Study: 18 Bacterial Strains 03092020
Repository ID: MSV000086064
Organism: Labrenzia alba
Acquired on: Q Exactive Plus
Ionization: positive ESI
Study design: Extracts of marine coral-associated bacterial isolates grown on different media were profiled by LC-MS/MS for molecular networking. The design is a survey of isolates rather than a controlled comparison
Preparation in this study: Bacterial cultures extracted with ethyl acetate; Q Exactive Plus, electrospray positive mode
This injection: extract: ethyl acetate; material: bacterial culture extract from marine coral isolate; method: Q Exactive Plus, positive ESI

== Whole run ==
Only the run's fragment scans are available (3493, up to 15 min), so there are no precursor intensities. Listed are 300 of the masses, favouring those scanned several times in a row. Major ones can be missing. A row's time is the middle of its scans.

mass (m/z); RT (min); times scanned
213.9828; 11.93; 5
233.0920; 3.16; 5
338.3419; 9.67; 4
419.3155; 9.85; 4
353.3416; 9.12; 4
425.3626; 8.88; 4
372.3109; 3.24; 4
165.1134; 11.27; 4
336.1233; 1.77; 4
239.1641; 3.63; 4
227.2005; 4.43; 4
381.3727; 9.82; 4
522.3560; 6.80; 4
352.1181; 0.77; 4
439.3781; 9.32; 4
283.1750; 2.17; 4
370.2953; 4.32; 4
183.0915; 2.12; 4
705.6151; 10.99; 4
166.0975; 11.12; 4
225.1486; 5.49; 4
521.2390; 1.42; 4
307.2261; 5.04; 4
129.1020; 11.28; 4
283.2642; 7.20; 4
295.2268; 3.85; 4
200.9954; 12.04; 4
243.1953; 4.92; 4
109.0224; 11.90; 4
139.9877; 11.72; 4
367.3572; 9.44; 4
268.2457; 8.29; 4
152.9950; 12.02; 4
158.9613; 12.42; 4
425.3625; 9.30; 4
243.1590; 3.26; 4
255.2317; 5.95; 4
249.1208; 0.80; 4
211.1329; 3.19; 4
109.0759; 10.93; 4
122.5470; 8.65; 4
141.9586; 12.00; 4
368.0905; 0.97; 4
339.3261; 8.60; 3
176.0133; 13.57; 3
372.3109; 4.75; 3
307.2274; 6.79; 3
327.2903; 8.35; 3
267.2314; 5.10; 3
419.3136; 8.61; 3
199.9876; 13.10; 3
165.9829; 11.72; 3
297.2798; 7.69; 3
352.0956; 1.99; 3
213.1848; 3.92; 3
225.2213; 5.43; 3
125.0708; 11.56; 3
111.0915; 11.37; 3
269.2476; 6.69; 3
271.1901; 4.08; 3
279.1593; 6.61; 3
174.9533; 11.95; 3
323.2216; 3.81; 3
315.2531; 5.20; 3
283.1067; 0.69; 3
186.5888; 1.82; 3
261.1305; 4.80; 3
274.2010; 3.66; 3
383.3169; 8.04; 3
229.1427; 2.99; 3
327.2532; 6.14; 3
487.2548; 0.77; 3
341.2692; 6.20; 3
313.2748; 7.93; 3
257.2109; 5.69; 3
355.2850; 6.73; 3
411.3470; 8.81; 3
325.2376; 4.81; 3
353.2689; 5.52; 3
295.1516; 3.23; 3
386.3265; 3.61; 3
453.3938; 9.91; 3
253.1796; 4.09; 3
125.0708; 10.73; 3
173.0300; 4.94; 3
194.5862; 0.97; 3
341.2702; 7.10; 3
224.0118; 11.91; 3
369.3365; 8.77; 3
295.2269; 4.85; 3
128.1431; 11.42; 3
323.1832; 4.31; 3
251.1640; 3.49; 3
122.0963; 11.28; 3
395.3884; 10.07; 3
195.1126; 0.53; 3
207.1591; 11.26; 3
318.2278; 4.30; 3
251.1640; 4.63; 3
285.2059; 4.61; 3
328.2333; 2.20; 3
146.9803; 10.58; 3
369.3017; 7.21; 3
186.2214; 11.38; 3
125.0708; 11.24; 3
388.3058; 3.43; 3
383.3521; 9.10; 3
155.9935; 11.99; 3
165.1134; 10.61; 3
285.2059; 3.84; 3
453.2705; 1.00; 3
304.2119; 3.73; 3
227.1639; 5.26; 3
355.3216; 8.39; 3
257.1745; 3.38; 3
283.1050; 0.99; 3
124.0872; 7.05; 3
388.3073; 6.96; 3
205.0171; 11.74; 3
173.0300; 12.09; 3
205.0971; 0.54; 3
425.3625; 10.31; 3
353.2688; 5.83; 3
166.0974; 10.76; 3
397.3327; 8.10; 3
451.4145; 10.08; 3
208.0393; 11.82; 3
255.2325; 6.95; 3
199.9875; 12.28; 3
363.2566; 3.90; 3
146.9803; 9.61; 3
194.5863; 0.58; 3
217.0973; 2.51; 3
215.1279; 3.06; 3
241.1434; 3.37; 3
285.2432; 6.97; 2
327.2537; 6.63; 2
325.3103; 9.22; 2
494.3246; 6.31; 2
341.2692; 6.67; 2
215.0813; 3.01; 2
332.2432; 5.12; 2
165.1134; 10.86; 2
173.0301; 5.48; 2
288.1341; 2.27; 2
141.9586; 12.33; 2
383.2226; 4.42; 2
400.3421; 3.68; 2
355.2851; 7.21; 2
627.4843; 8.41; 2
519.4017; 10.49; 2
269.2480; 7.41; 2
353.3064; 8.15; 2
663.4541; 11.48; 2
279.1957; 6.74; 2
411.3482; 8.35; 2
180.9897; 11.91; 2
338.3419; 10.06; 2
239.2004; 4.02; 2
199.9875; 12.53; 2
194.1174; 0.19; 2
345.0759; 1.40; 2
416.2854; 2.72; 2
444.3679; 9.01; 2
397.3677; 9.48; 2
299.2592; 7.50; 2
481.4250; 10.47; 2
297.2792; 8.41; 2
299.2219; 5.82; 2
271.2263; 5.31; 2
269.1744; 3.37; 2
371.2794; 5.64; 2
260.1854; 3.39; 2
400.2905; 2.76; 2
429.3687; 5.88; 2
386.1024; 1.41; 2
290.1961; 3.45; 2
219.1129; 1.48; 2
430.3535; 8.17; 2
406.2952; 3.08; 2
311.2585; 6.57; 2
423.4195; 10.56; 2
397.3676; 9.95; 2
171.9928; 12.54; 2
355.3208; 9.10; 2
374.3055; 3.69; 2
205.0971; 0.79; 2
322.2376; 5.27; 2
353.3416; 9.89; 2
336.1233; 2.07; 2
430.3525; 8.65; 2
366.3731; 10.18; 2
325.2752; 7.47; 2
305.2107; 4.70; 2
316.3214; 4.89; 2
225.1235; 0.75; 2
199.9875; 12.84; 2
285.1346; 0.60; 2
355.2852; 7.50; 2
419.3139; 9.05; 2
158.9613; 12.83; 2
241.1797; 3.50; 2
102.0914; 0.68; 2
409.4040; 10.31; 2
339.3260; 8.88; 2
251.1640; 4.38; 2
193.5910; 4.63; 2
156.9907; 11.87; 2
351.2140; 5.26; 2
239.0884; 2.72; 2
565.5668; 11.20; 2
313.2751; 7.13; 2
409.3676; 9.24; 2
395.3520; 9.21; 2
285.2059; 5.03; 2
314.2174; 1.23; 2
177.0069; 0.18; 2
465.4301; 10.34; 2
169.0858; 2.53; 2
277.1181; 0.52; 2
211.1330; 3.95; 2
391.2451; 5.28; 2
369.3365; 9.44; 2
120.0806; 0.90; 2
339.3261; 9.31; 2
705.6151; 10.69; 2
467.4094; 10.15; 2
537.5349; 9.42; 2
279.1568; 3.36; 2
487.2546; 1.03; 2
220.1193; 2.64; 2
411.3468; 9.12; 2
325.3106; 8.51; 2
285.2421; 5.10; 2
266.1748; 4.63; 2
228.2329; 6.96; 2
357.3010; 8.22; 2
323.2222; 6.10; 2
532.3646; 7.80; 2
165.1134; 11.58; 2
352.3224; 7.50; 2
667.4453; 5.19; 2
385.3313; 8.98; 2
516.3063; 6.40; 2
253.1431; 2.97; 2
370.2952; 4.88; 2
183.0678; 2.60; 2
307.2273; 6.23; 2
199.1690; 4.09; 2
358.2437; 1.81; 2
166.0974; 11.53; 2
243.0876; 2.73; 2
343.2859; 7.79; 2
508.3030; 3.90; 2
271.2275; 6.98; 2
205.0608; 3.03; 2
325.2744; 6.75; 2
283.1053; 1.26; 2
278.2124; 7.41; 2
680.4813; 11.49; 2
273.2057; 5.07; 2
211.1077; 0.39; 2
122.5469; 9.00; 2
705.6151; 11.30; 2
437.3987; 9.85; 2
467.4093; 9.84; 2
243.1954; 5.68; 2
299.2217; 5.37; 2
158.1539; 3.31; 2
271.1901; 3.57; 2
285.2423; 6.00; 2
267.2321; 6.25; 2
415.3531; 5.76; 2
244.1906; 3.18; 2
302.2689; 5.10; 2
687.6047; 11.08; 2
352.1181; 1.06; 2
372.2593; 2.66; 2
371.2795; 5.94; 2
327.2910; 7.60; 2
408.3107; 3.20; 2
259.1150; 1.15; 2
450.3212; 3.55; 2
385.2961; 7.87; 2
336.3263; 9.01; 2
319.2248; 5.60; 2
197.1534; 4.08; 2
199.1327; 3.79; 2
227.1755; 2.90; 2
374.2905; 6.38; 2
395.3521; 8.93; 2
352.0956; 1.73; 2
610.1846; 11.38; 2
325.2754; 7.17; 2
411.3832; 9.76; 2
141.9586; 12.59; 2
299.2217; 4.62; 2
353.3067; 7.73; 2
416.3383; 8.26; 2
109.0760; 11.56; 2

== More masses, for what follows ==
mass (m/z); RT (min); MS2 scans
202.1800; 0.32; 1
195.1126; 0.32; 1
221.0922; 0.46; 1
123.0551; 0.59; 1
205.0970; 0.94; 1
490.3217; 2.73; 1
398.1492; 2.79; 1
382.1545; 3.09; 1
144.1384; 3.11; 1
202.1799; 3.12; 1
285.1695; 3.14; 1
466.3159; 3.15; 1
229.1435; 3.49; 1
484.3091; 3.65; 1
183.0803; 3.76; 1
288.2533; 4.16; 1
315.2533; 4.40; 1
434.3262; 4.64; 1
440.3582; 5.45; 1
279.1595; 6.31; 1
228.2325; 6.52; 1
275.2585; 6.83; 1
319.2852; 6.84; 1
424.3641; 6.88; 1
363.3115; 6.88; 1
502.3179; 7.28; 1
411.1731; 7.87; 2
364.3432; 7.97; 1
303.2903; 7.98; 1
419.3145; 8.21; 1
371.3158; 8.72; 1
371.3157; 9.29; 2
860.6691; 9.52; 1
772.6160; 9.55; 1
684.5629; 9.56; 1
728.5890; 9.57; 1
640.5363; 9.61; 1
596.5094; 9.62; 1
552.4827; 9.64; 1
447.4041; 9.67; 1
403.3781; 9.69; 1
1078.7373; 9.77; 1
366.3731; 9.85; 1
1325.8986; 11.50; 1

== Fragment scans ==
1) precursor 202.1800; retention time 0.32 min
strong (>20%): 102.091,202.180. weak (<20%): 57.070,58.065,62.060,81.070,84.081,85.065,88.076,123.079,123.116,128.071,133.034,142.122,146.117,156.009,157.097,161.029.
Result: Level 2: 4-Hydroxy-1-(2-hydroxyethyl)-2,2,6,6-tetramethylpiperidine | C11H23NO2 | [M+H]+ | CC1(C)CC(O)CC(C)(C)N1CCO.
Assigned peaks:
  57.070 = C4H9+ (loss of C7H15NO2)
  58.065 = C3H8N+ (loss of C8H16O2)
  62.060 = C2H8NO+ (loss of C9H16O)
  81.070 = C6H9+
  84.081 = C5H10N+ tetrahydropyridinium (piperidine type)
  85.065 = C5H9O+ (loss of C6H15NO)
  88.076 = C4H10NO+ (loss of C7H14O)
  102.091 = C5H12NO+ (loss of C6H12O)
  123.116 = C9H15+
  146.117 = C7H16NO2+ (loss of C4H8)
  202.180 = C11H24NO2+ precursor

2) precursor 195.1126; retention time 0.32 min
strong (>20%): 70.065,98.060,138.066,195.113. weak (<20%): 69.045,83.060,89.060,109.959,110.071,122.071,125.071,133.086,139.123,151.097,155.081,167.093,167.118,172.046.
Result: [M+H]+ of C10H14N2O2; a weak lead is O=C1C2CCCN2C(=O)C2CCCN12 or something close to it. Estimated probability 0.58. Likely class: Carboxylic acids and derivatives.
Assigned peaks:
  70.065 = C4H8N+ (loss of C6H7NO2)
  98.060 = C5H8NO+ (loss of C5H7NO)
  125.071 = C6H9N2O+ (loss of C4H6O)
  195.113 = C10H15N2O2+ precursor

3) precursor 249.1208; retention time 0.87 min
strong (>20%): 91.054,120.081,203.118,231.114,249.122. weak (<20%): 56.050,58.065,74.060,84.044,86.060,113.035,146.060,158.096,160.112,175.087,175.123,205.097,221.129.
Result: [M+Na]+ of C11H18N2O3; a weak lead is cyclo(L-Leu-L-4-Hyp), CC(C)CC1NC(=O)C2CC(O)CN2C1=O or something close to it. Estimated probability 0.66. Likely class: Carboxylic acids and derivatives. Another ion of the same compound would help confirm this.
Assigned peaks:
  58.065 = C3H8N+ (loss of C8H10NNaO3)
  74.060 = C3H8NO+ (loss of C8H10NNaO2)
  86.060 = C4H8NO+ (loss of C7H10NNaO2)
  91.054 = C7H7+ (loss of C4H11N2NaO3)
  120.081 = C8H10N+ (loss of C3H8NNaO3)
  146.060 = C9H8NO+
  158.096 = C11H12N+
  160.112 = C11H14N+
  175.087 = C10H11N2O+
  249.122 = C11H18N2NaO3+ precursor

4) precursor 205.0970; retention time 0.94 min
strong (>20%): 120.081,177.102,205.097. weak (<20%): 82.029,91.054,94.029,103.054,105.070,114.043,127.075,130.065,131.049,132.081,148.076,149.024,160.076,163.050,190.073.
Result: [M+H]+ of C11H12N2O2; a weak lead is O=C1CNC(=O)C(Cc2ccccc2)N1 or something close to it. Estimated probability 0.57. Likely class: Carboxylic acids and derivatives.
Assigned peaks:
  91.054 = C7H7+ (loss of C4H6N2O2)
  103.054 = C8H7+ (loss of C3H6N2O2)
  120.081 = C8H10N+ (loss of C3H3NO2)
  131.049 = C9H7O+ (loss of C2H6N2O)
  132.081 = C9H10N+ (loss of C2H3NO2)
  148.076 = C9H10NO+ (loss of C2H3NO)
  160.076 = C10H10NO+ (loss of CH3NO)
  177.102 = C10H13N2O+ (loss of CO)
  205.097 = C11H13N2O2+ precursor

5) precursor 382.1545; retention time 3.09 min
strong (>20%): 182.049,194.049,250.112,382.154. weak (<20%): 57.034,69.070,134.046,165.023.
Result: Likely CSc1nc(NCC=C(C)C)c2ncn(C3OC(CO)C(O)C3O)c2n1 (C16H23N5O4S, [M+H]+). Estimated probability 0.78. Likely class: Purine nucleosides.
Assigned peaks:
  69.070 = C5H9+ (piece *CC=C(C)C)
  182.049 = C6H8N5S+
  194.049 = C7H8N5S+ (loss of C9H16O4)
  250.112 = C11H16N5S+ (piece *n1cnc2c(NCC=C(C)C)nc(SC)nc21)
  382.154 = C16H24N5O4S+ precursor
Chance of each structure for C16H23N5O4S [M+H]+:
  CSc1nc(NCC=C(C)C)c2ncn(C3OC(CO)C(O)C3O)c2n1, p=0.78
  other, p=0.22

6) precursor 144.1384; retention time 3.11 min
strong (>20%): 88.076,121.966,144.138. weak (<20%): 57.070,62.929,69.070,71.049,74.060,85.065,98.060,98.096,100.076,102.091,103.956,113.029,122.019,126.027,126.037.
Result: Tentatively Octanamide, CCCCCCCC(N)=O (C8H17NO, [M+H]+). Estimated probability 0.52. Likely class: Fatty Acyls.
Assigned peaks:
  57.070 = C4H9+ (loss of C4H9NO)
  69.070 = C5H9+ (loss of C3H9NO)
  71.049 = C4H7O+ (loss of C4H11N)
  74.060 = C3H8NO+ (loss of C5H10)
  85.065 = C5H9O+ (loss of C3H9N)
  88.076 = C4H10NO+ (loss of C4H8)
  98.096 = C6H12N+ (loss of C2H6O)
  100.076 = C5H10NO+ (loss of C3H8)
  102.091 = C5H12NO+ (loss of C3H6)
  144.138 = C8H18NO+ precursor
Chance of each structure for C8H17NO [M+H]+:
  Octanamide, CCCCCCCC(N)=O, p=0.52
  other, p=0.48

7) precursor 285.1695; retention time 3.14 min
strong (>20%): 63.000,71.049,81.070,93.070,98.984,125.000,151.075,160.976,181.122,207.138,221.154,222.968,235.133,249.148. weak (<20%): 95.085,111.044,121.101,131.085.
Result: Tentatively Dihydroartemisinin, CC1CCC2C(C)C(O)OC3OC4(C)CCC1C32OO4 (C15H24O5, [M+H]+). Estimated probability 0.56.
Assigned peaks:
  71.049 = C4H7O+
  81.070 = C6H9+
  93.070 = C7H9+ (loss of C8H16O5)
  95.085 = C7H11+ (loss of C8H14O5)
  111.044 = C6H7O2+ (loss of C9H18O3)
  131.085 = C10H11+
  151.075 = C9H11O2+ (loss of C6H14O3)
  181.122 = C11H17O2+ (loss of C4H8O3)
  207.138 = C13H19O2+ (loss of C2H6O3)
  221.154 = C14H21O2+ (loss of CH2O2 + H2O)
  235.133 = C14H19O3+
  249.148 = C15H21O3+ (loss of 2 H2O)
Chance of each structure for C15H24O5 [M+H]+:
  Dihydroartemisinin, CC1CCC2C(C)C(O)OC3OC4(C)CCC1C32OO4, p=0.56
  other, p=0.44

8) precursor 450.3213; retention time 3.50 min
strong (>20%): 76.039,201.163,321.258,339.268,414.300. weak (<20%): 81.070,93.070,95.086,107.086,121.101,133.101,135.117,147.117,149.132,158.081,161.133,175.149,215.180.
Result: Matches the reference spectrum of Glycoursodeoxycholic acid. Formula C26H43NO5, ion [M+H]+, structure CC(CCC(=O)NCC(=O)O)C1CCC2C3C(O)CC4CC(O)CCC4(C)C3CCC12C. Alternative with the same formula: glycodeoxycholic acid (CC(CCC(=O)NCC(=O)O)C1CCC2C3CCC4CC(O)CCC4(C)C3CC(O)C12C). Belongs to Steroids and steroid derivatives.
Assigned peaks:
  76.039 = C2H6NO2+
  81.070 = C6H9+
  93.070 = C7H9+
  95.086 = C7H11+
  107.086 = C8H11+
  133.101 = C10H13+
  135.117 = C10H15+
  147.117 = C11H15+
  149.132 = C11H17+
  158.081 = C7H12NO3+
  161.133 = C12H17+
  175.149 = C13H19+
  201.163 = C15H21+
  215.180 = C16H23+
  321.258 = C24H33+
  339.268 = C24H35O+
  414.300 = C26H40NO3+ (loss of 2 H2O)

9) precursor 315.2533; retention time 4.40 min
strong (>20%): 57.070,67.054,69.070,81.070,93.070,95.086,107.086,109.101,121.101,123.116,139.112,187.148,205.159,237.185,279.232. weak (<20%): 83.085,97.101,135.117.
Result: A weak lead: FA 18:1;O2, C18H34O4, [M+H]+. Estimated probability 0.53.
Assigned peaks:
  57.070 = C4H9+
  67.054 = C5H7+
  69.070 = C5H9+
  81.070 = C6H9+
  83.085 = C6H11+
  93.070 = C7H9+
  95.086 = C7H11+
  97.101 = C7H13+
  107.086 = C8H11+
  109.101 = C8H13+
  123.116 = C9H15+ (loss of C9H20O4)
  135.117 = C10H15+
  139.112 = C9H15O+ (loss of C9H20O3)
  237.185 = C15H25O2+
  279.232 = C18H31O2+ (loss of 2 H2O)

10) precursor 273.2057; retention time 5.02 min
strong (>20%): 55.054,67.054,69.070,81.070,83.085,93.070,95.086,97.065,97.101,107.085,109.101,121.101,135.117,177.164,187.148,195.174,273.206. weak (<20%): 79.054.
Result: [M+H]+ of C15H28O4; a weak lead is 14-methoxy-14-oxotetradecanoic acid, COC(=O)CCCCCCCCCCCCC(=O)O or something close to it. Estimated probability 0.52. Likely class: Fatty Acyls.
Assigned peaks:
  55.054 = C4H7+
  67.054 = C5H7+
  69.070 = C5H9+
  79.054 = C6H7+
  81.070 = C6H9+ (loss of C9H20O4)
  83.085 = C6H11+ (loss of C9H18O4)
  93.070 = C7H9+
  95.086 = C7H11+ (loss of C8H18O4)
  97.065 = C6H9O+ (loss of C9H20O3)
  97.101 = C7H13+ (loss of C8H16O4)
  107.085 = C8H11+
  109.101 = C8H13+ (loss of C7H16O4)
  135.117 = C10H15+
  177.164 = C13H21+
  187.148 = C14H19+
  195.174 = C13H23O+ (loss of C2H6O3)
  273.206 = C15H29O4+ precursor
Chance of each structure for C15H28O4 [M+H]+:
  14-methoxy-14-oxotetradecanoic acid, COC(=O)CCCCCCCCCCCCC(=O)O, p=0.35
  Pentadecanedioic acid, O=C(O)CCCCCCCCCCCCCC(=O)O, p=0.06
  other, p=0.59

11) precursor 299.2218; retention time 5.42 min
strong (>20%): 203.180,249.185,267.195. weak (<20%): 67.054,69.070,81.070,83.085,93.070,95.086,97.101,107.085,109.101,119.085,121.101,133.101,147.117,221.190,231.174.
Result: A weak lead: FA 16:2;O2 methyl ester, C17H30O4, [M+H]+. Estimated probability 0.55.
Assigned peaks:
  67.054 = C5H7+
  69.070 = C5H9+
  81.070 = C6H9+
  83.085 = C6H11+
  93.070 = C7H9+
  95.086 = C7H11+
  97.101 = C7H13+
  107.085 = C8H11+ (loss of C9H20O4)
  109.101 = C8H13+ (loss of C9H18O4)
  119.085 = C9H11+
  133.101 = C10H13+
  147.117 = C11H15+
  203.180 = C15H23+
  221.190 = C15H25O+ (loss of C2H6O3)
  231.174 = C16H23O+
  249.185 = C16H25O2+
  267.195 = C16H27O3+ (loss of CH4O)

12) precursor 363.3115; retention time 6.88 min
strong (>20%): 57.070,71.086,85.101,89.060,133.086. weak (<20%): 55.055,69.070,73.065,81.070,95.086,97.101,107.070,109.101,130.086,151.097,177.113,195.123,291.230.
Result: Tentative: 3,6,9,12-Tetraoxatetracosan-1-ol (C20H42O5, [M+H]+), CCCCCCCCCCCCOCCOCCOCCOCCO, or a close isomer. Chain isomers are possible.
Assigned peaks:
  55.055 = C4H7+
  57.070 = C4H9+
  69.070 = C5H9+
  71.086 = C5H11+
  73.065 = C4H9O+
  85.101 = C6H13+
  97.101 = C7H13+
  107.070 = C4H11O3+
  151.097 = C6H15O4+
  195.123 = C8H19O5+ (loss of C12H24)

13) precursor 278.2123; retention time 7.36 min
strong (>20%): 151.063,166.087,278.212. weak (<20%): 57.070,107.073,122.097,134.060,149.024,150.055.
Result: [M+H]+, C17H27NO2, CCCCC(CC)COC(=O)c1ccc(N(C)C)cc1, 2-Ethylhexyl 4-(dimethylamino)benzoate [level 2] The spectrum does not separate it from Terbucarb (CNC(=O)Oc1c(C(C)(C)C)cc(C)cc1C(C)(C)C).
Assigned peaks:
  122.097 = C8H12N+ (loss of C9H16O2)
  150.055 = C8H8NO2+ (loss of C9H20)
  151.063 = C8H9NO2+•
  166.087 = C9H12NO2+ (loss of C8H16)
  278.212 = C17H28NO2+ precursor

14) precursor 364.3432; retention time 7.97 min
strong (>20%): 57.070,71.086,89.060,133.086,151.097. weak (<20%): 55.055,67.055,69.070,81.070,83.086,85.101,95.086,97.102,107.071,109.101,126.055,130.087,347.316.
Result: [M+NH4]+ of C20H42O4; a weak lead is 2-[2-(2-tetradecoxyethoxy)ethoxy]ethanol, CCCCCCCCCCCCCCOCCOCCOCCO or something close to it. Estimated probability 0.70.
Assigned peaks:
  57.070 = C4H9+
  71.086 = C5H11+
  83.086 = C6H11+
  85.101 = C6H13+
  107.071 = C4H11O3+
  151.097 = C6H15O4+
  347.316 = C20H43O4+ (loss of NH3)

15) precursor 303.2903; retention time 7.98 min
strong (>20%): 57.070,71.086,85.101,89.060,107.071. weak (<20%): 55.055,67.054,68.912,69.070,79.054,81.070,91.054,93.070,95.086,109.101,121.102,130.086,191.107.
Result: [M+H]+ of C18H38O3; a weak lead is 2-(2-tetradecoxyethoxy)ethanol, CCCCCCCCCCCCCCOCCOCCO or something close to it. Estimated probability 0.55.
Assigned peaks:
  55.055 = C4H7+
  57.070 = C4H9+
  67.054 = C5H7+
  69.070 = C5H9+
  71.086 = C5H11+
  79.054 = C6H7+
  81.070 = C6H9+
  85.101 = C6H13+
  95.086 = C7H11+
  107.071 = C4H11O3+ (loss of C14H28)
  109.101 = C8H13+

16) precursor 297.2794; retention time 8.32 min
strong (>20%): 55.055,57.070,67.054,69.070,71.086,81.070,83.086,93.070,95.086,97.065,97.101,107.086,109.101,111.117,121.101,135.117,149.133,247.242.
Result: A weak lead: FA 18:1 methyl ester, C19H36O2, [M+H]+. Estimated probability 0.65.
Assigned peaks:
  55.055 = C4H7+
  57.070 = C4H9+
  67.054 = C5H7+
  69.070 = C5H9+
  71.086 = C5H11+
  81.070 = C6H9+
  83.086 = C6H11+
  93.070 = C7H9+
  95.086 = C7H11+
  97.065 = C6H9O+
  97.101 = C7H13+
  107.086 = C8H11+
  109.101 = C8H13+ (loss of C11H24O2)
  111.117 = C8H15+ (loss of C11H22O2)
  135.117 = C10H15+
  149.133 = C11H17+
  247.242 = C18H31+

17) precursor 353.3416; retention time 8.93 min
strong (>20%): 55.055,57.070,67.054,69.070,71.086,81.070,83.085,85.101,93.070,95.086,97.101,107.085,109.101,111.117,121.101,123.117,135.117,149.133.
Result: Likely the lipid FA 23:1 (C23H44O2, [M+H]+). Estimated probability 0.83.
Assigned peaks:
  55.055 = C4H7+
  57.070 = C4H9+
  67.054 = C5H7+
  69.070 = C5H9+
  71.086 = C5H11+
  81.070 = C6H9+
  83.085 = C6H11+
  85.101 = C6H13+
  93.070 = C7H9+
  95.086 = C7H11+
  97.101 = C7H13+
  107.085 = C8H11+
  109.101 = C8H13+
  111.117 = C8H15+
  123.117 = C9H15+
  135.117 = C10H15+
  149.133 = C11H17+

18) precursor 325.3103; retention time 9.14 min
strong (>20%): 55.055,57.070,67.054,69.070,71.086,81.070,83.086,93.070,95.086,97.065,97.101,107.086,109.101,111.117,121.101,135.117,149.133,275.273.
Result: Likely the lipid FA 21:1 (C21H40O2, [M+H]+). Estimated probability 0.81.
Assigned peaks:
  55.055 = C4H7+
  57.070 = C4H9+
  67.054 = C5H7+
  69.070 = C5H9+
  71.086 = C5H11+
  81.070 = C6H9+
  83.086 = C6H11+
  93.070 = C7H9+
  95.086 = C7H11+
  97.065 = C6H9O+
  97.101 = C7H13+
  107.086 = C8H11+
  109.101 = C8H13+
  111.117 = C8H15+
  135.117 = C10H15+
  149.133 = C11H17+
  275.273 = C20H35+

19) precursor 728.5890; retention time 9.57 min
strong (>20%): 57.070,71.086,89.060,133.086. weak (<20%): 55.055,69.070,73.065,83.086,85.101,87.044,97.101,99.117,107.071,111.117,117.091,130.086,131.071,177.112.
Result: [M+NH4]+ of C38H78O11; a weak lead is CCCCCCCCCCCCCCCCCCOCCOCCOCCOCCOCCOCCOCCOCCOCCOCCO or something close to it. Estimated probability 0.70. Likely class: Organooxygen compounds.
Assigned peaks:
  57.070 = C4H9+
  69.070 = C5H9+
  71.086 = C5H11+
  73.065 = C4H9O+
  83.086 = C6H11+
  85.101 = C6H13+
  87.044 = C4H7O2+
  97.101 = C7H13+
  117.091 = C6H13O2+

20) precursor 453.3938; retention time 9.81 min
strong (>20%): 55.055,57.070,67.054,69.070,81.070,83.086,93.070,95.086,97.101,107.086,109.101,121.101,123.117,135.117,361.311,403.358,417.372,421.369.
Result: A weak lead: FA 27:2;O2 methyl ester, C28H52O4, [M+H]+. Estimated probability 0.59.
Assigned peaks:
  55.055 = C4H7+
  57.070 = C4H9+
  67.054 = C5H7+
  69.070 = C5H9+
  81.070 = C6H9+
  83.086 = C6H11+
  93.070 = C7H9+
  95.086 = C7H11+
  97.101 = C7H13+
  107.086 = C8H11+
  109.101 = C8H13+
  123.117 = C9H15+
  135.117 = C10H15+
  403.358 = C27H47O2+
  417.372 = C28H49O2+ (loss of 2 H2O)
  421.369 = C27H49O3+ (loss of CH4O)

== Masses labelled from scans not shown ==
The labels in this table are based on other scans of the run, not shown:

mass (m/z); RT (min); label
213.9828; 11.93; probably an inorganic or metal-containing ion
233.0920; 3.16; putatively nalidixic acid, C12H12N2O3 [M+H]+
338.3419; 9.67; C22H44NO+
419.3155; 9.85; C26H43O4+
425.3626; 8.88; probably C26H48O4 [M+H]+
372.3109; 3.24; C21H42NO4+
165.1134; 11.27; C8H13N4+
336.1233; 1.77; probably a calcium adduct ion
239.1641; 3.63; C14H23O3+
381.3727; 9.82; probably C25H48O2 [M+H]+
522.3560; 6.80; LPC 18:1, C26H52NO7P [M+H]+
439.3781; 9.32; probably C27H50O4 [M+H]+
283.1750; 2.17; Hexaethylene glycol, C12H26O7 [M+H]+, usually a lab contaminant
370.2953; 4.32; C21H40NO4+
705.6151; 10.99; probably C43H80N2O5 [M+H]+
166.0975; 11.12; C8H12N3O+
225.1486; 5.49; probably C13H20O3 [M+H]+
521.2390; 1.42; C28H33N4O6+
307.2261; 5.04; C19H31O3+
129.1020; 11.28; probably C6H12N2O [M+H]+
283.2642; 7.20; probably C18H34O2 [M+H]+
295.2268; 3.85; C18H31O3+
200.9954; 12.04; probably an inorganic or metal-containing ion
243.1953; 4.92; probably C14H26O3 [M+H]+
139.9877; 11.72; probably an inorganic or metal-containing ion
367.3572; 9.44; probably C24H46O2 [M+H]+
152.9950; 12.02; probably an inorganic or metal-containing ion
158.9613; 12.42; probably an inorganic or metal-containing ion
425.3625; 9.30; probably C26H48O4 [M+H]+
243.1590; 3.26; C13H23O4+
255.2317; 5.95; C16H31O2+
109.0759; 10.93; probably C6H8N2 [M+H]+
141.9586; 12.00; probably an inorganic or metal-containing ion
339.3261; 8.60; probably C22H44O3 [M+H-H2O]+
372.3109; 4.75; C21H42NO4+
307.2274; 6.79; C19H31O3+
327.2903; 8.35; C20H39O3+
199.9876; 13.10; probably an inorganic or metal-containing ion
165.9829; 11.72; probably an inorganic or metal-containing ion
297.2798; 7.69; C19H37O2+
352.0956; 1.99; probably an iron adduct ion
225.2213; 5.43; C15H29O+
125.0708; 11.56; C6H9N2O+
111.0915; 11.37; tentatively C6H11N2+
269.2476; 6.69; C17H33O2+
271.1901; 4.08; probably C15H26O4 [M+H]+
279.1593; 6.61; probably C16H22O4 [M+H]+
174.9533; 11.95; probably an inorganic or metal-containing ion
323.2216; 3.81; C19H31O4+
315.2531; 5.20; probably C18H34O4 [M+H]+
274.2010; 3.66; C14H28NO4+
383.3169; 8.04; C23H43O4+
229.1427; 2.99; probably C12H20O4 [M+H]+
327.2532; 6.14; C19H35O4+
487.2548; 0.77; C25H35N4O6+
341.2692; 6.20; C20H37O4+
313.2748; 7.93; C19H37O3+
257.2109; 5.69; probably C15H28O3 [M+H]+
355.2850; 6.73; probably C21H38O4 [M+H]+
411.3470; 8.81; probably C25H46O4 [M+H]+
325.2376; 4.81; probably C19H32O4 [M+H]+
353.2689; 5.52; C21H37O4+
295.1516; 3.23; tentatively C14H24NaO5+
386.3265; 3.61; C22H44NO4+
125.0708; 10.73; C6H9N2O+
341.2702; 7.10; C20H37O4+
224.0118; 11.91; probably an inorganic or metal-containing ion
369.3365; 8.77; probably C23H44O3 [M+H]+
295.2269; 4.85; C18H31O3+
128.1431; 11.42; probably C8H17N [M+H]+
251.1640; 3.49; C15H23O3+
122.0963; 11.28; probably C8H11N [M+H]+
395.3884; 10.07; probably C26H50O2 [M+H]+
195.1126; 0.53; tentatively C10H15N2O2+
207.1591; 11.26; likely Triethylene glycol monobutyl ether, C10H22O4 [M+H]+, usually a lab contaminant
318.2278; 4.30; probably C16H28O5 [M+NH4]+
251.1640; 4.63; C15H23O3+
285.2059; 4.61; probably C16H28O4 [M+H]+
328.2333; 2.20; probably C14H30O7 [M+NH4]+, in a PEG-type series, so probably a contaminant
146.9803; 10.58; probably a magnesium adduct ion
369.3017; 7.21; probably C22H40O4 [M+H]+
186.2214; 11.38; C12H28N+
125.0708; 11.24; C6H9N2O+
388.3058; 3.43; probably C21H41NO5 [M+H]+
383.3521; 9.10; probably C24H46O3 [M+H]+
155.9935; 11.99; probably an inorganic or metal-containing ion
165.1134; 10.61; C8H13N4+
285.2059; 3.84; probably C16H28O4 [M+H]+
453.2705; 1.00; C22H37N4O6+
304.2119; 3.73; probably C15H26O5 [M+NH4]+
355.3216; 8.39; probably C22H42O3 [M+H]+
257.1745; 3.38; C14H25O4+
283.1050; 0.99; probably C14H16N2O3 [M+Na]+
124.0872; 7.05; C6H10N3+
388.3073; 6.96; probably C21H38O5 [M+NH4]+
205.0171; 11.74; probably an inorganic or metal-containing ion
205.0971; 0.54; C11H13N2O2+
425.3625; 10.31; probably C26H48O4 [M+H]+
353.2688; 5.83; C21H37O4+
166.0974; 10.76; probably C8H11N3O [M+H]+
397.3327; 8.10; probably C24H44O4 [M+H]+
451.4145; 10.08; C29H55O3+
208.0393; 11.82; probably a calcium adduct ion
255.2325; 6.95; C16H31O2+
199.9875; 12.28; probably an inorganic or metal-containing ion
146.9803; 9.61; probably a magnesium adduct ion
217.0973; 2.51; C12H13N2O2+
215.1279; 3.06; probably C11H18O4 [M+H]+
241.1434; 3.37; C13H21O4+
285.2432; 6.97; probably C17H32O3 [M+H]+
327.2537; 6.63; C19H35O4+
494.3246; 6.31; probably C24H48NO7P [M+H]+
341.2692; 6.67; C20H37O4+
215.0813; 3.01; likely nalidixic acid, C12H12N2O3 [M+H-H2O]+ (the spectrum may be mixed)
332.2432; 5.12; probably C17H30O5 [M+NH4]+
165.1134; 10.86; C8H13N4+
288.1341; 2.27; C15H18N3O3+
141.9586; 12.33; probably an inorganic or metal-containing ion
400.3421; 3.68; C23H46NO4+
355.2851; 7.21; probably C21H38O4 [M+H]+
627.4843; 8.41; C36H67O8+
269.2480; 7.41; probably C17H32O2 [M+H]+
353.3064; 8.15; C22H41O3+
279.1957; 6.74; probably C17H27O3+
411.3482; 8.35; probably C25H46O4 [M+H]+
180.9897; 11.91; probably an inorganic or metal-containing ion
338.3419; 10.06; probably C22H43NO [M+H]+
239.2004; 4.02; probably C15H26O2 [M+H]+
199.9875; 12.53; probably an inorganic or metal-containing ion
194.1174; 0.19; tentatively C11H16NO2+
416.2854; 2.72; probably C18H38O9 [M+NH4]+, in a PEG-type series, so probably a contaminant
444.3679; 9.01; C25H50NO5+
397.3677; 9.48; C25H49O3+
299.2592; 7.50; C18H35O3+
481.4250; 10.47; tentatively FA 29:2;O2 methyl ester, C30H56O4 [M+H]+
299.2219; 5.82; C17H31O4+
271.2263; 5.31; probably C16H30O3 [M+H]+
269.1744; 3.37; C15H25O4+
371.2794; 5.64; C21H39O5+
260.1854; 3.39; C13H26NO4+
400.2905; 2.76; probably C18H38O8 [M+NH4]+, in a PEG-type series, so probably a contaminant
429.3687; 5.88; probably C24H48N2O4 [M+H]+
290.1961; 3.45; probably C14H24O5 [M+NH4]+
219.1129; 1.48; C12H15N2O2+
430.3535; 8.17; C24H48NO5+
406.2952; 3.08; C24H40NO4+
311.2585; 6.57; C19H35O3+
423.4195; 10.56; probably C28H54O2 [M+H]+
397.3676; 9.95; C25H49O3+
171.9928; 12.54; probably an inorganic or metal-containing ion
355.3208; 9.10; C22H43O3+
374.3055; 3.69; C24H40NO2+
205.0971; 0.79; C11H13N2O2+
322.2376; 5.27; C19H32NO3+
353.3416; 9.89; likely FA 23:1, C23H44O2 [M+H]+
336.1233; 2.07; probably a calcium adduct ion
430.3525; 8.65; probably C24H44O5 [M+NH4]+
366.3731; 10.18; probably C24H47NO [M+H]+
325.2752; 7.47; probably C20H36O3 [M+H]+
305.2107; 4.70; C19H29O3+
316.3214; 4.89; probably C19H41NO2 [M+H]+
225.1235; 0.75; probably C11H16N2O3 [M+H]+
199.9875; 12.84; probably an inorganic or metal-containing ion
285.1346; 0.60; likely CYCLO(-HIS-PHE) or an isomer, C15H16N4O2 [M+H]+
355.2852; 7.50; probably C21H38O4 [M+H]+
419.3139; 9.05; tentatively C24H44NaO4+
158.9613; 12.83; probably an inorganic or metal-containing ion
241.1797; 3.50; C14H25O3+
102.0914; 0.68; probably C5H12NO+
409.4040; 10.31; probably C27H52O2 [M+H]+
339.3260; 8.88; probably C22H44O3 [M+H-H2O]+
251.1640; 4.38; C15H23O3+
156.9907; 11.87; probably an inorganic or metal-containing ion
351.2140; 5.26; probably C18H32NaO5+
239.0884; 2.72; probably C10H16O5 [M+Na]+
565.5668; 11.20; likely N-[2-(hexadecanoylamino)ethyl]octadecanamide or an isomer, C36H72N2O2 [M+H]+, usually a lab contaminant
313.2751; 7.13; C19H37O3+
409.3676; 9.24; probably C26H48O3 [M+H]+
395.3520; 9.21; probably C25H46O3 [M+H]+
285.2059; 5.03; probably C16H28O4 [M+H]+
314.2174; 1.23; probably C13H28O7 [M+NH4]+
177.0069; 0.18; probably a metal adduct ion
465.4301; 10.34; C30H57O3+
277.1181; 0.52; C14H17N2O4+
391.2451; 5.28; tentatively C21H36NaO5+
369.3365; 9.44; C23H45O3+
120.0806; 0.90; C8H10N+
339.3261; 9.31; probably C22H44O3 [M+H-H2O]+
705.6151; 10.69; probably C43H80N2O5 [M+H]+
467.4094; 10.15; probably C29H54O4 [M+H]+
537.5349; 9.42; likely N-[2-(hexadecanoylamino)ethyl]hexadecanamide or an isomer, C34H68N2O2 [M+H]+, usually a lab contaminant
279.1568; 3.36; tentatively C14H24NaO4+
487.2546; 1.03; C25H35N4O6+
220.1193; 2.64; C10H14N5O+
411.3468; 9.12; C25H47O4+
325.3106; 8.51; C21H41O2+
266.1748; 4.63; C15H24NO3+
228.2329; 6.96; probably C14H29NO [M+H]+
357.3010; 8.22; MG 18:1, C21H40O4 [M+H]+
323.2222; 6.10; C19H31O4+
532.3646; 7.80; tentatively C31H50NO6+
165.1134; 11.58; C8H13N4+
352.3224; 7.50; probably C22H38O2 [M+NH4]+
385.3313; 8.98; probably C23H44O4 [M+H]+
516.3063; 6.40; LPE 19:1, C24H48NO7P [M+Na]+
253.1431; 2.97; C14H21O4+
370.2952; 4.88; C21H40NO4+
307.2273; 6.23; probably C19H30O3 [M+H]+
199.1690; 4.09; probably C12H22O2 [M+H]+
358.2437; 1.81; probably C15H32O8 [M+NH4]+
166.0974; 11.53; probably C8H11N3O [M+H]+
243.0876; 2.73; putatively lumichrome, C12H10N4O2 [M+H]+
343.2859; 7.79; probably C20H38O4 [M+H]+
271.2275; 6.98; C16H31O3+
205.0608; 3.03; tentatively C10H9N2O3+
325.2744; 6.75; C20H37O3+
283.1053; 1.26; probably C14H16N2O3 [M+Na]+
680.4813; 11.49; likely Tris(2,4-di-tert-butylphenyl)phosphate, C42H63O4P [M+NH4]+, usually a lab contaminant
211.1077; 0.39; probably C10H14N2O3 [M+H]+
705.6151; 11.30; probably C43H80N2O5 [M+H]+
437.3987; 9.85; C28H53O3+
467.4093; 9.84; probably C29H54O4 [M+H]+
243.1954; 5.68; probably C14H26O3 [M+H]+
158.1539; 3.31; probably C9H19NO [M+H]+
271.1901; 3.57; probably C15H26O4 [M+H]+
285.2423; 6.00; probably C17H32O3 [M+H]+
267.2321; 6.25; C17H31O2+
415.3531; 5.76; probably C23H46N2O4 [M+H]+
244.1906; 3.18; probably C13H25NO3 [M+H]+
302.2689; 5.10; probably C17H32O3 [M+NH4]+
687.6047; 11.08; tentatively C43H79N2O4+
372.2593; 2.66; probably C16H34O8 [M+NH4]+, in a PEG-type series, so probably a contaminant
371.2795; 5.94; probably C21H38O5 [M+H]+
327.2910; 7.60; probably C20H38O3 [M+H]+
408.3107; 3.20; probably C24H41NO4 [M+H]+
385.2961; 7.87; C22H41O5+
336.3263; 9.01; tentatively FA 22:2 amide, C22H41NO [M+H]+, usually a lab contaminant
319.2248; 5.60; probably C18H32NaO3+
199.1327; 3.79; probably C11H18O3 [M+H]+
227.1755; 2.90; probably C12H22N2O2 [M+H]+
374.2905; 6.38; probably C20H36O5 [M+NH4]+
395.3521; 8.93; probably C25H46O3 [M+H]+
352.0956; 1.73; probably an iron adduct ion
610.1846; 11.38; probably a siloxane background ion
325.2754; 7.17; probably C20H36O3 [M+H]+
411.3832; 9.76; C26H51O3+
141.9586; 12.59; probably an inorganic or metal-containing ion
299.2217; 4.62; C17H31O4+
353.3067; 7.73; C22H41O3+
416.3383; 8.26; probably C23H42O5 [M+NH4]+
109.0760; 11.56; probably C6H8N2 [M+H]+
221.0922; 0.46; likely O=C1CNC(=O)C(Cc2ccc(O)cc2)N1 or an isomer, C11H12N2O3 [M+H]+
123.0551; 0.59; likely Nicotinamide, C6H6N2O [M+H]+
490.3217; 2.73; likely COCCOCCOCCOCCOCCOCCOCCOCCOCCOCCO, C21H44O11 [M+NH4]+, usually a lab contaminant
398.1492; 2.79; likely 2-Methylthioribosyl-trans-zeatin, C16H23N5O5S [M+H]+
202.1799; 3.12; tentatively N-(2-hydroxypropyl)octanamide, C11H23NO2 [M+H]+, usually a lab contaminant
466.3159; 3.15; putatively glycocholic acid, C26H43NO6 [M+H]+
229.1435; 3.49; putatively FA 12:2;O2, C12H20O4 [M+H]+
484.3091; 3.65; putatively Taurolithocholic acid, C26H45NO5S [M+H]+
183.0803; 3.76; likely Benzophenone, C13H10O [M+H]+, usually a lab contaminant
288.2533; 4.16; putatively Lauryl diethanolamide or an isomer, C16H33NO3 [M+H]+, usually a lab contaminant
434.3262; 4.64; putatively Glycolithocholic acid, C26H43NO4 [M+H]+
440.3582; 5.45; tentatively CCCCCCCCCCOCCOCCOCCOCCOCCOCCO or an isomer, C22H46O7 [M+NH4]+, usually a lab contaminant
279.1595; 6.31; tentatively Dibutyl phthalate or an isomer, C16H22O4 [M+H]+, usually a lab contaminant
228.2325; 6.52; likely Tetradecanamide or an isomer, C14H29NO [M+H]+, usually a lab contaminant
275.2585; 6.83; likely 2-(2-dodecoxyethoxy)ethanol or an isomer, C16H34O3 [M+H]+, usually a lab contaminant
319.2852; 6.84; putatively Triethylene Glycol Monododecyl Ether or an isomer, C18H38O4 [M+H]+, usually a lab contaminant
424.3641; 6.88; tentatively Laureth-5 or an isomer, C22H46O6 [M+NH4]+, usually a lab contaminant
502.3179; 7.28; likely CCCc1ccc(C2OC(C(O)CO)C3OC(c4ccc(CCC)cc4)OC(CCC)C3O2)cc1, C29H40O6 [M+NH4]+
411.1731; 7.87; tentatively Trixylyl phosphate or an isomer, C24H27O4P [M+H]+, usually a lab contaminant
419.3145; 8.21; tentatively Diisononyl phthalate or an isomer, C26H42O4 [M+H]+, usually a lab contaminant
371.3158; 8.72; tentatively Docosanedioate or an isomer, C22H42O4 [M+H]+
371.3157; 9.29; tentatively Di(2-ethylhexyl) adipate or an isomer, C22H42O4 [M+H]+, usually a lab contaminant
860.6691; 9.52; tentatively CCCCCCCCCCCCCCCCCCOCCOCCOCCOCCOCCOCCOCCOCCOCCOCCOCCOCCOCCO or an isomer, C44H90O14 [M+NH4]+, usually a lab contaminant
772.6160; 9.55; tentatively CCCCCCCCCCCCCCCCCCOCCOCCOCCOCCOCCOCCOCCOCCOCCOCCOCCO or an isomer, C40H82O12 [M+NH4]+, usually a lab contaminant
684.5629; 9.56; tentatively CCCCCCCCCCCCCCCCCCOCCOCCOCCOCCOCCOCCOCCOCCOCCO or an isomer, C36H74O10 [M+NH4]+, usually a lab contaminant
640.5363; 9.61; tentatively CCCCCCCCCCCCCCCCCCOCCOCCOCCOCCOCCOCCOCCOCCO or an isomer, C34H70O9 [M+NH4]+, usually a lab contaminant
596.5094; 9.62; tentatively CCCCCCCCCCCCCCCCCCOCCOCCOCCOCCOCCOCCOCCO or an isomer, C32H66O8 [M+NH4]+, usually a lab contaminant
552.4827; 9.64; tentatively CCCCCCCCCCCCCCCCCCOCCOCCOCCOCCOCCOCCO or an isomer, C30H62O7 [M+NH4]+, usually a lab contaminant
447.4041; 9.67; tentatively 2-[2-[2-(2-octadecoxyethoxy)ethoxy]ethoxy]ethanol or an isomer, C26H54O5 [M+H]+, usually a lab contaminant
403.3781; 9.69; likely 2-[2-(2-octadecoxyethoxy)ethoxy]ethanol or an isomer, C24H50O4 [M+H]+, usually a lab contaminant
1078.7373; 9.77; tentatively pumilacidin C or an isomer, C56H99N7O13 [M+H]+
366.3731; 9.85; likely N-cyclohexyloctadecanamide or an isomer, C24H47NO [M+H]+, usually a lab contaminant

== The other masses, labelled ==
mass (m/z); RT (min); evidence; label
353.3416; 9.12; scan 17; likely FA 23:1, C23H44O2 [M+H]+
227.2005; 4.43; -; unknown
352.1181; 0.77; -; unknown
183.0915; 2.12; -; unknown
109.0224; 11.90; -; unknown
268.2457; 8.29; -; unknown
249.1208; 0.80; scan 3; tentatively cyclo(L-Leu-L-4-Hyp) or an isomer, C11H18N2O3 [M+Na]+
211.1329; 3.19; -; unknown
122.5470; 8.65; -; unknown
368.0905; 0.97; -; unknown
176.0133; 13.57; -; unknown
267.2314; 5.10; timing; probably [M+H-H2O]+ of the molecule that gives 302.2689 (C17H32O3)
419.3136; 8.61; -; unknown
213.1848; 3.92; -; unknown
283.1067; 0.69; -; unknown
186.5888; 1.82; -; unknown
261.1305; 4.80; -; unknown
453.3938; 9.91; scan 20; tentatively FA 27:2;O2 methyl ester, C28H52O4 [M+H]+
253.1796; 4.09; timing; probably [M+H-H2O]+ of the molecule that gives 271.1901 (C15H26O4)
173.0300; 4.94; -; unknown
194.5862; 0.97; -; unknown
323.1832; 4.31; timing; probably [M+Na]+ of the molecule that gives 318.2278 (C16H28O5)
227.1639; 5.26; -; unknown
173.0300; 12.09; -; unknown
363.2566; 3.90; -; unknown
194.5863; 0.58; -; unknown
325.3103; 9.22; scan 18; likely FA 21:1, C21H40O2 [M+H]+
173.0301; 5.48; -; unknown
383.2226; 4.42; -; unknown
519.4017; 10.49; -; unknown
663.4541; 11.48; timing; probably [M+H]+ of the molecule that gives 680.4813 (likely Tris(2,4-di-tert-butylphenyl)phosphate), usually a lab contaminant
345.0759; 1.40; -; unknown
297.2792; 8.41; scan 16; tentatively FA 18:1 methyl ester, C19H36O2 [M+H]+
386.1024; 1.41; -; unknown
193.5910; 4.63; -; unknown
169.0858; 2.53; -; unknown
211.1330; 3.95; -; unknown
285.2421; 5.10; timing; probably [M+H]+ of the molecule that gives 302.2689 (C17H32O3)
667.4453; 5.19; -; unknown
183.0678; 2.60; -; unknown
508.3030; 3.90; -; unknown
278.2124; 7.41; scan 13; putatively 2-Ethylhexyl 4-(dimethylamino)benzoate or an isomer, C17H27NO2 [M+H]+
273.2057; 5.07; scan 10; tentatively 14-methoxy-14-oxotetradecanoic acid or an isomer, C15H28O4 [M+H]+
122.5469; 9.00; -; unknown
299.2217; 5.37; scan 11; tentatively FA 16:2;O2 methyl ester, C17H30O4 [M+H]+
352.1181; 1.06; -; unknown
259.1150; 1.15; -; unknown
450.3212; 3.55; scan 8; putatively Glycoursodeoxycholic acid or an isomer, C26H43NO5 [M+H]+
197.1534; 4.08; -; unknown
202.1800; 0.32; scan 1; putatively 4-Hydroxy-1-(2-hydroxyethyl)-2,2,6,6-tetramethylpiperidine, C11H23NO2 [M+H]+, usually a lab contaminant
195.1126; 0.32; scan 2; tentatively O=C1C2CCCN2C(=O)C2CCCN12 or an isomer, C10H14N2O2 [M+H]+
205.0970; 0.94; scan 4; tentatively O=C1CNC(=O)C(Cc2ccccc2)N1 or an isomer, C11H12N2O2 [M+H]+
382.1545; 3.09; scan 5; likely CSc1nc(NCC=C(C)C)c2ncn(C3OC(CO)C(O)C3O)c2n1, C16H23N5O4S [M+H]+
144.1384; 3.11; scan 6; tentatively Octanamide, C8H17NO [M+H]+
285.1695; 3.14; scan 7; tentatively Dihydroartemisinin, C15H24O5 [M+H]+
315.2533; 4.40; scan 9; tentatively FA 18:1;O2, C18H34O4 [M+H]+
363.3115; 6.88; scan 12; tentatively 3,6,9,12-Tetraoxatetracosan-1-ol or an isomer, C20H42O5 [M+H]+, usually a lab contaminant
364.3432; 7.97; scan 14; tentatively 2-[2-(2-tetradecoxyethoxy)ethoxy]ethanol or an isomer, C20H42O4 [M+NH4]+, usually a lab contaminant
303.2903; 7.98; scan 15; tentatively 2-(2-tetradecoxyethoxy)ethanol or an isomer, C18H38O3 [M+H]+, usually a lab contaminant
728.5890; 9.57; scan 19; tentatively CCCCCCCCCCCCCCCCCCOCCOCCOCCOCCOCCOCCOCCOCCOCCOCCO or an isomer, C38H78O11 [M+NH4]+, usually a lab contaminant
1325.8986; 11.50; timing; probably [2M+H]+ of the molecule that gives 680.4813 (likely Tris(2,4-di-tert-butylphenyl)phosphate), usually a lab contaminant

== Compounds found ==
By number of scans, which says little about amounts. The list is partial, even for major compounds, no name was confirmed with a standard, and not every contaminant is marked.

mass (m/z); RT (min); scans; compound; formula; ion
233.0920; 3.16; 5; putatively nalidixic acid; C12H12N2O3; [M+H]+
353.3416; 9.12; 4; likely FA 23:1; C23H44O2; [M+H]+
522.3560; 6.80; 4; LPC 18:1; C26H52NO7P; [M+H]+
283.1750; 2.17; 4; Hexaethylene glycol, usually a lab contaminant; C12H26O7; [M+H]+
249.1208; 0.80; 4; tentatively cyclo(L-Leu-L-4-Hyp) or an isomer; C11H18N2O3; [M+Na]+
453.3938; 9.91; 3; tentatively FA 27:2;O2 methyl ester; C28H52O4; [M+H]+
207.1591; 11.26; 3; likely Triethylene glycol monobutyl ether, usually a lab contaminant; C10H22O4; [M+H]+
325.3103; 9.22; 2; likely FA 21:1; C21H40O2; [M+H]+
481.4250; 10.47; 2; tentatively FA 29:2;O2 methyl ester; C30H56O4; [M+H]+
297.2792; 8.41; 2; tentatively FA 18:1 methyl ester; C19H36O2; [M+H]+
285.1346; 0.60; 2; likely CYCLO(-HIS-PHE) or an isomer; C15H16N4O2; [M+H]+
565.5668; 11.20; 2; likely N-[2-(hexadecanoylamino)ethyl]octadecanamide or an isomer, usually a lab contaminant; C36H72N2O2; [M+H]+
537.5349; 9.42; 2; likely N-[2-(hexadecanoylamino)ethyl]hexadecanamide or an isomer, usually a lab contaminant; C34H68N2O2; [M+H]+
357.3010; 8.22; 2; MG 18:1; C21H40O4; [M+H]+
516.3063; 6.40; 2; LPE 19:1; C24H48NO7P; [M+Na]+
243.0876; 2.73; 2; putatively lumichrome; C12H10N4O2; [M+H]+
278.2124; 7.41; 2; putatively 2-Ethylhexyl 4-(dimethylamino)benzoate or an isomer; C17H27NO2; [M+H]+
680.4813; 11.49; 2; likely Tris(2,4-di-tert-butylphenyl)phosphate, usually a lab contaminant; C42H63O4P; [M+NH4]+
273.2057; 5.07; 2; tentatively 14-methoxy-14-oxotetradecanoic acid or an isomer; C15H28O4; [M+H]+
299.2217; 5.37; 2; tentatively FA 16:2;O2 methyl ester; C17H30O4; [M+H]+
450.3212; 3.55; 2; putatively Glycoursodeoxycholic acid or an isomer; C26H43NO5; [M+H]+
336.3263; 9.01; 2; tentatively FA 22:2 amide, usually a lab contaminant; C22H41NO; [M+H]+
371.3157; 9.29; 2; tentatively Di(2-ethylhexyl) adipate or an isomer, usually a lab contaminant; C22H42O4; [M+H]+
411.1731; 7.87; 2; tentatively Trixylyl phosphate or an isomer, usually a lab contaminant; C24H27O4P; [M+H]+
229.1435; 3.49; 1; putatively FA 12:2;O2; C12H20O4; [M+H]+
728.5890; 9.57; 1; tentatively CCCCCCCCCCCCCCCCCCOCCOCCOCCOCCOCCOCCOCCOCCOCCOCCO or an isomer, usually a lab contaminant; C38H78O11; [M+NH4]+
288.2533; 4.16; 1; putatively Lauryl diethanolamide or an isomer, usually a lab contaminant; C16H33NO3; [M+H]+
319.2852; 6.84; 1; putatively Triethylene Glycol Monododecyl Ether or an isomer, usually a lab contaminant; C18H38O4; [M+H]+
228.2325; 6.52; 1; likely Tetradecanamide or an isomer, usually a lab contaminant; C14H29NO; [M+H]+
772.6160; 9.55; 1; tentatively CCCCCCCCCCCCCCCCCCOCCOCCOCCOCCOCCOCCOCCOCCOCCOCCOCCO or an isomer, usually a lab contaminant; C40H82O12; [M+NH4]+
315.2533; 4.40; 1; tentatively FA 18:1;O2; C18H34O4; [M+H]+
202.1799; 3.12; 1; tentatively N-(2-hydroxypropyl)octanamide, usually a lab contaminant; C11H23NO2; [M+H]+
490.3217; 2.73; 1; likely COCCOCCOCCOCCOCCOCCOCCOCCOCCOCCO, usually a lab contaminant; C21H44O11; [M+NH4]+
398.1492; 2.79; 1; likely 2-Methylthioribosyl-trans-zeatin; C16H23N5O5S; [M+H]+
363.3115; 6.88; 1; tentatively 3,6,9,12-Tetraoxatetracosan-1-ol or an isomer, usually a lab contaminant; C20H42O5; [M+H]+
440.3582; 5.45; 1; tentatively CCCCCCCCCCOCCOCCOCCOCCOCCOCCO or an isomer, usually a lab contaminant; C22H46O7; [M+NH4]+
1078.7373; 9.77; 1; tentatively pumilacidin C or an isomer; C56H99N7O13; [M+H]+
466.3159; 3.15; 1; putatively glycocholic acid; C26H43NO6; [M+H]+
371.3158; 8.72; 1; tentatively Docosanedioate or an isomer; C22H42O4; [M+H]+
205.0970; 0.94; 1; tentatively O=C1CNC(=O)C(Cc2ccccc2)N1 or an isomer; C11H12N2O2; [M+H]+
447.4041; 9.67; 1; tentatively 2-[2-[2-(2-octadecoxyethoxy)ethoxy]ethoxy]ethanol or an isomer, usually a lab contaminant; C26H54O5; [M+H]+
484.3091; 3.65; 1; putatively Taurolithocholic acid; C26H45NO5S; [M+H]+
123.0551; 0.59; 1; likely Nicotinamide; C6H6N2O; [M+H]+
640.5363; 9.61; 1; tentatively CCCCCCCCCCCCCCCCCCOCCOCCOCCOCCOCCOCCOCCOCCO or an isomer, usually a lab contaminant; C34H70O9; [M+NH4]+
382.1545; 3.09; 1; likely CSc1nc(NCC=C(C)C)c2ncn(C3OC(CO)C(O)C3O)c2n1; C16H23N5O4S; [M+H]+
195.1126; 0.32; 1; tentatively O=C1C2CCCN2C(=O)C2CCCN12 or an isomer; C10H14N2O2; [M+H]+
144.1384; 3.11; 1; tentatively Octanamide; C8H17NO; [M+H]+
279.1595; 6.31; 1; tentatively Dibutyl phthalate or an isomer, usually a lab contaminant; C16H22O4; [M+H]+
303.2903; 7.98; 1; tentatively 2-(2-tetradecoxyethoxy)ethanol or an isomer, usually a lab contaminant; C18H38O3; [M+H]+
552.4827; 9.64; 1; tentatively CCCCCCCCCCCCCCCCCCOCCOCCOCCOCCOCCOCCO or an isomer, usually a lab contaminant; C30H62O7; [M+NH4]+
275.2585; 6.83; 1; likely 2-(2-dodecoxyethoxy)ethanol or an isomer, usually a lab contaminant; C16H34O3; [M+H]+
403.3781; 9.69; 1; likely 2-[2-(2-octadecoxyethoxy)ethoxy]ethanol or an isomer, usually a lab contaminant; C24H50O4; [M+H]+
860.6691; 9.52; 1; tentatively CCCCCCCCCCCCCCCCCCOCCOCCOCCOCCOCCOCCOCCOCCOCCOCCOCCOCCOCCO or an isomer, usually a lab contaminant; C44H90O14; [M+NH4]+
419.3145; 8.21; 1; tentatively Diisononyl phthalate or an isomer, usually a lab contaminant; C26H42O4; [M+H]+
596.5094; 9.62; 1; tentatively CCCCCCCCCCCCCCCCCCOCCOCCOCCOCCOCCOCCOCCO or an isomer, usually a lab contaminant; C32H66O8; [M+NH4]+
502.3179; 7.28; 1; likely CCCc1ccc(C2OC(C(O)CO)C3OC(c4ccc(CCC)cc4)OC(CCC)C3O2)cc1; C29H40O6; [M+NH4]+
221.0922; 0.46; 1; likely O=C1CNC(=O)C(Cc2ccc(O)cc2)N1 or an isomer; C11H12N2O3; [M+H]+
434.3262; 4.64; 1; putatively Glycolithocholic acid; C26H43NO4; [M+H]+
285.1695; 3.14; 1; tentatively Dihydroartemisinin; C15H24O5; [M+H]+
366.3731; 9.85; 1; likely N-cyclohexyloctadecanamide or an isomer, usually a lab contaminant; C24H47NO; [M+H]+
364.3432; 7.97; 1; tentatively 2-[2-(2-tetradecoxyethoxy)ethoxy]ethanol or an isomer, usually a lab contaminant; C20H42O4; [M+NH4]+
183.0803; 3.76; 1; likely Benzophenone, usually a lab contaminant; C13H10O; [M+H]+
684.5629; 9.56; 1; tentatively CCCCCCCCCCCCCCCCCCOCCOCCOCCOCCOCCOCCOCCOCCOCCO or an isomer, usually a lab contaminant; C36H74O10; [M+NH4]+
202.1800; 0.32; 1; putatively 4-Hydroxy-1-(2-hydroxyethyl)-2,2,6,6-tetramethylpiperidine, usually a lab contaminant; C11H23NO2; [M+H]+
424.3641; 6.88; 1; tentatively Laureth-5 or an isomer, usually a lab contaminant; C22H46O6; [M+NH4]+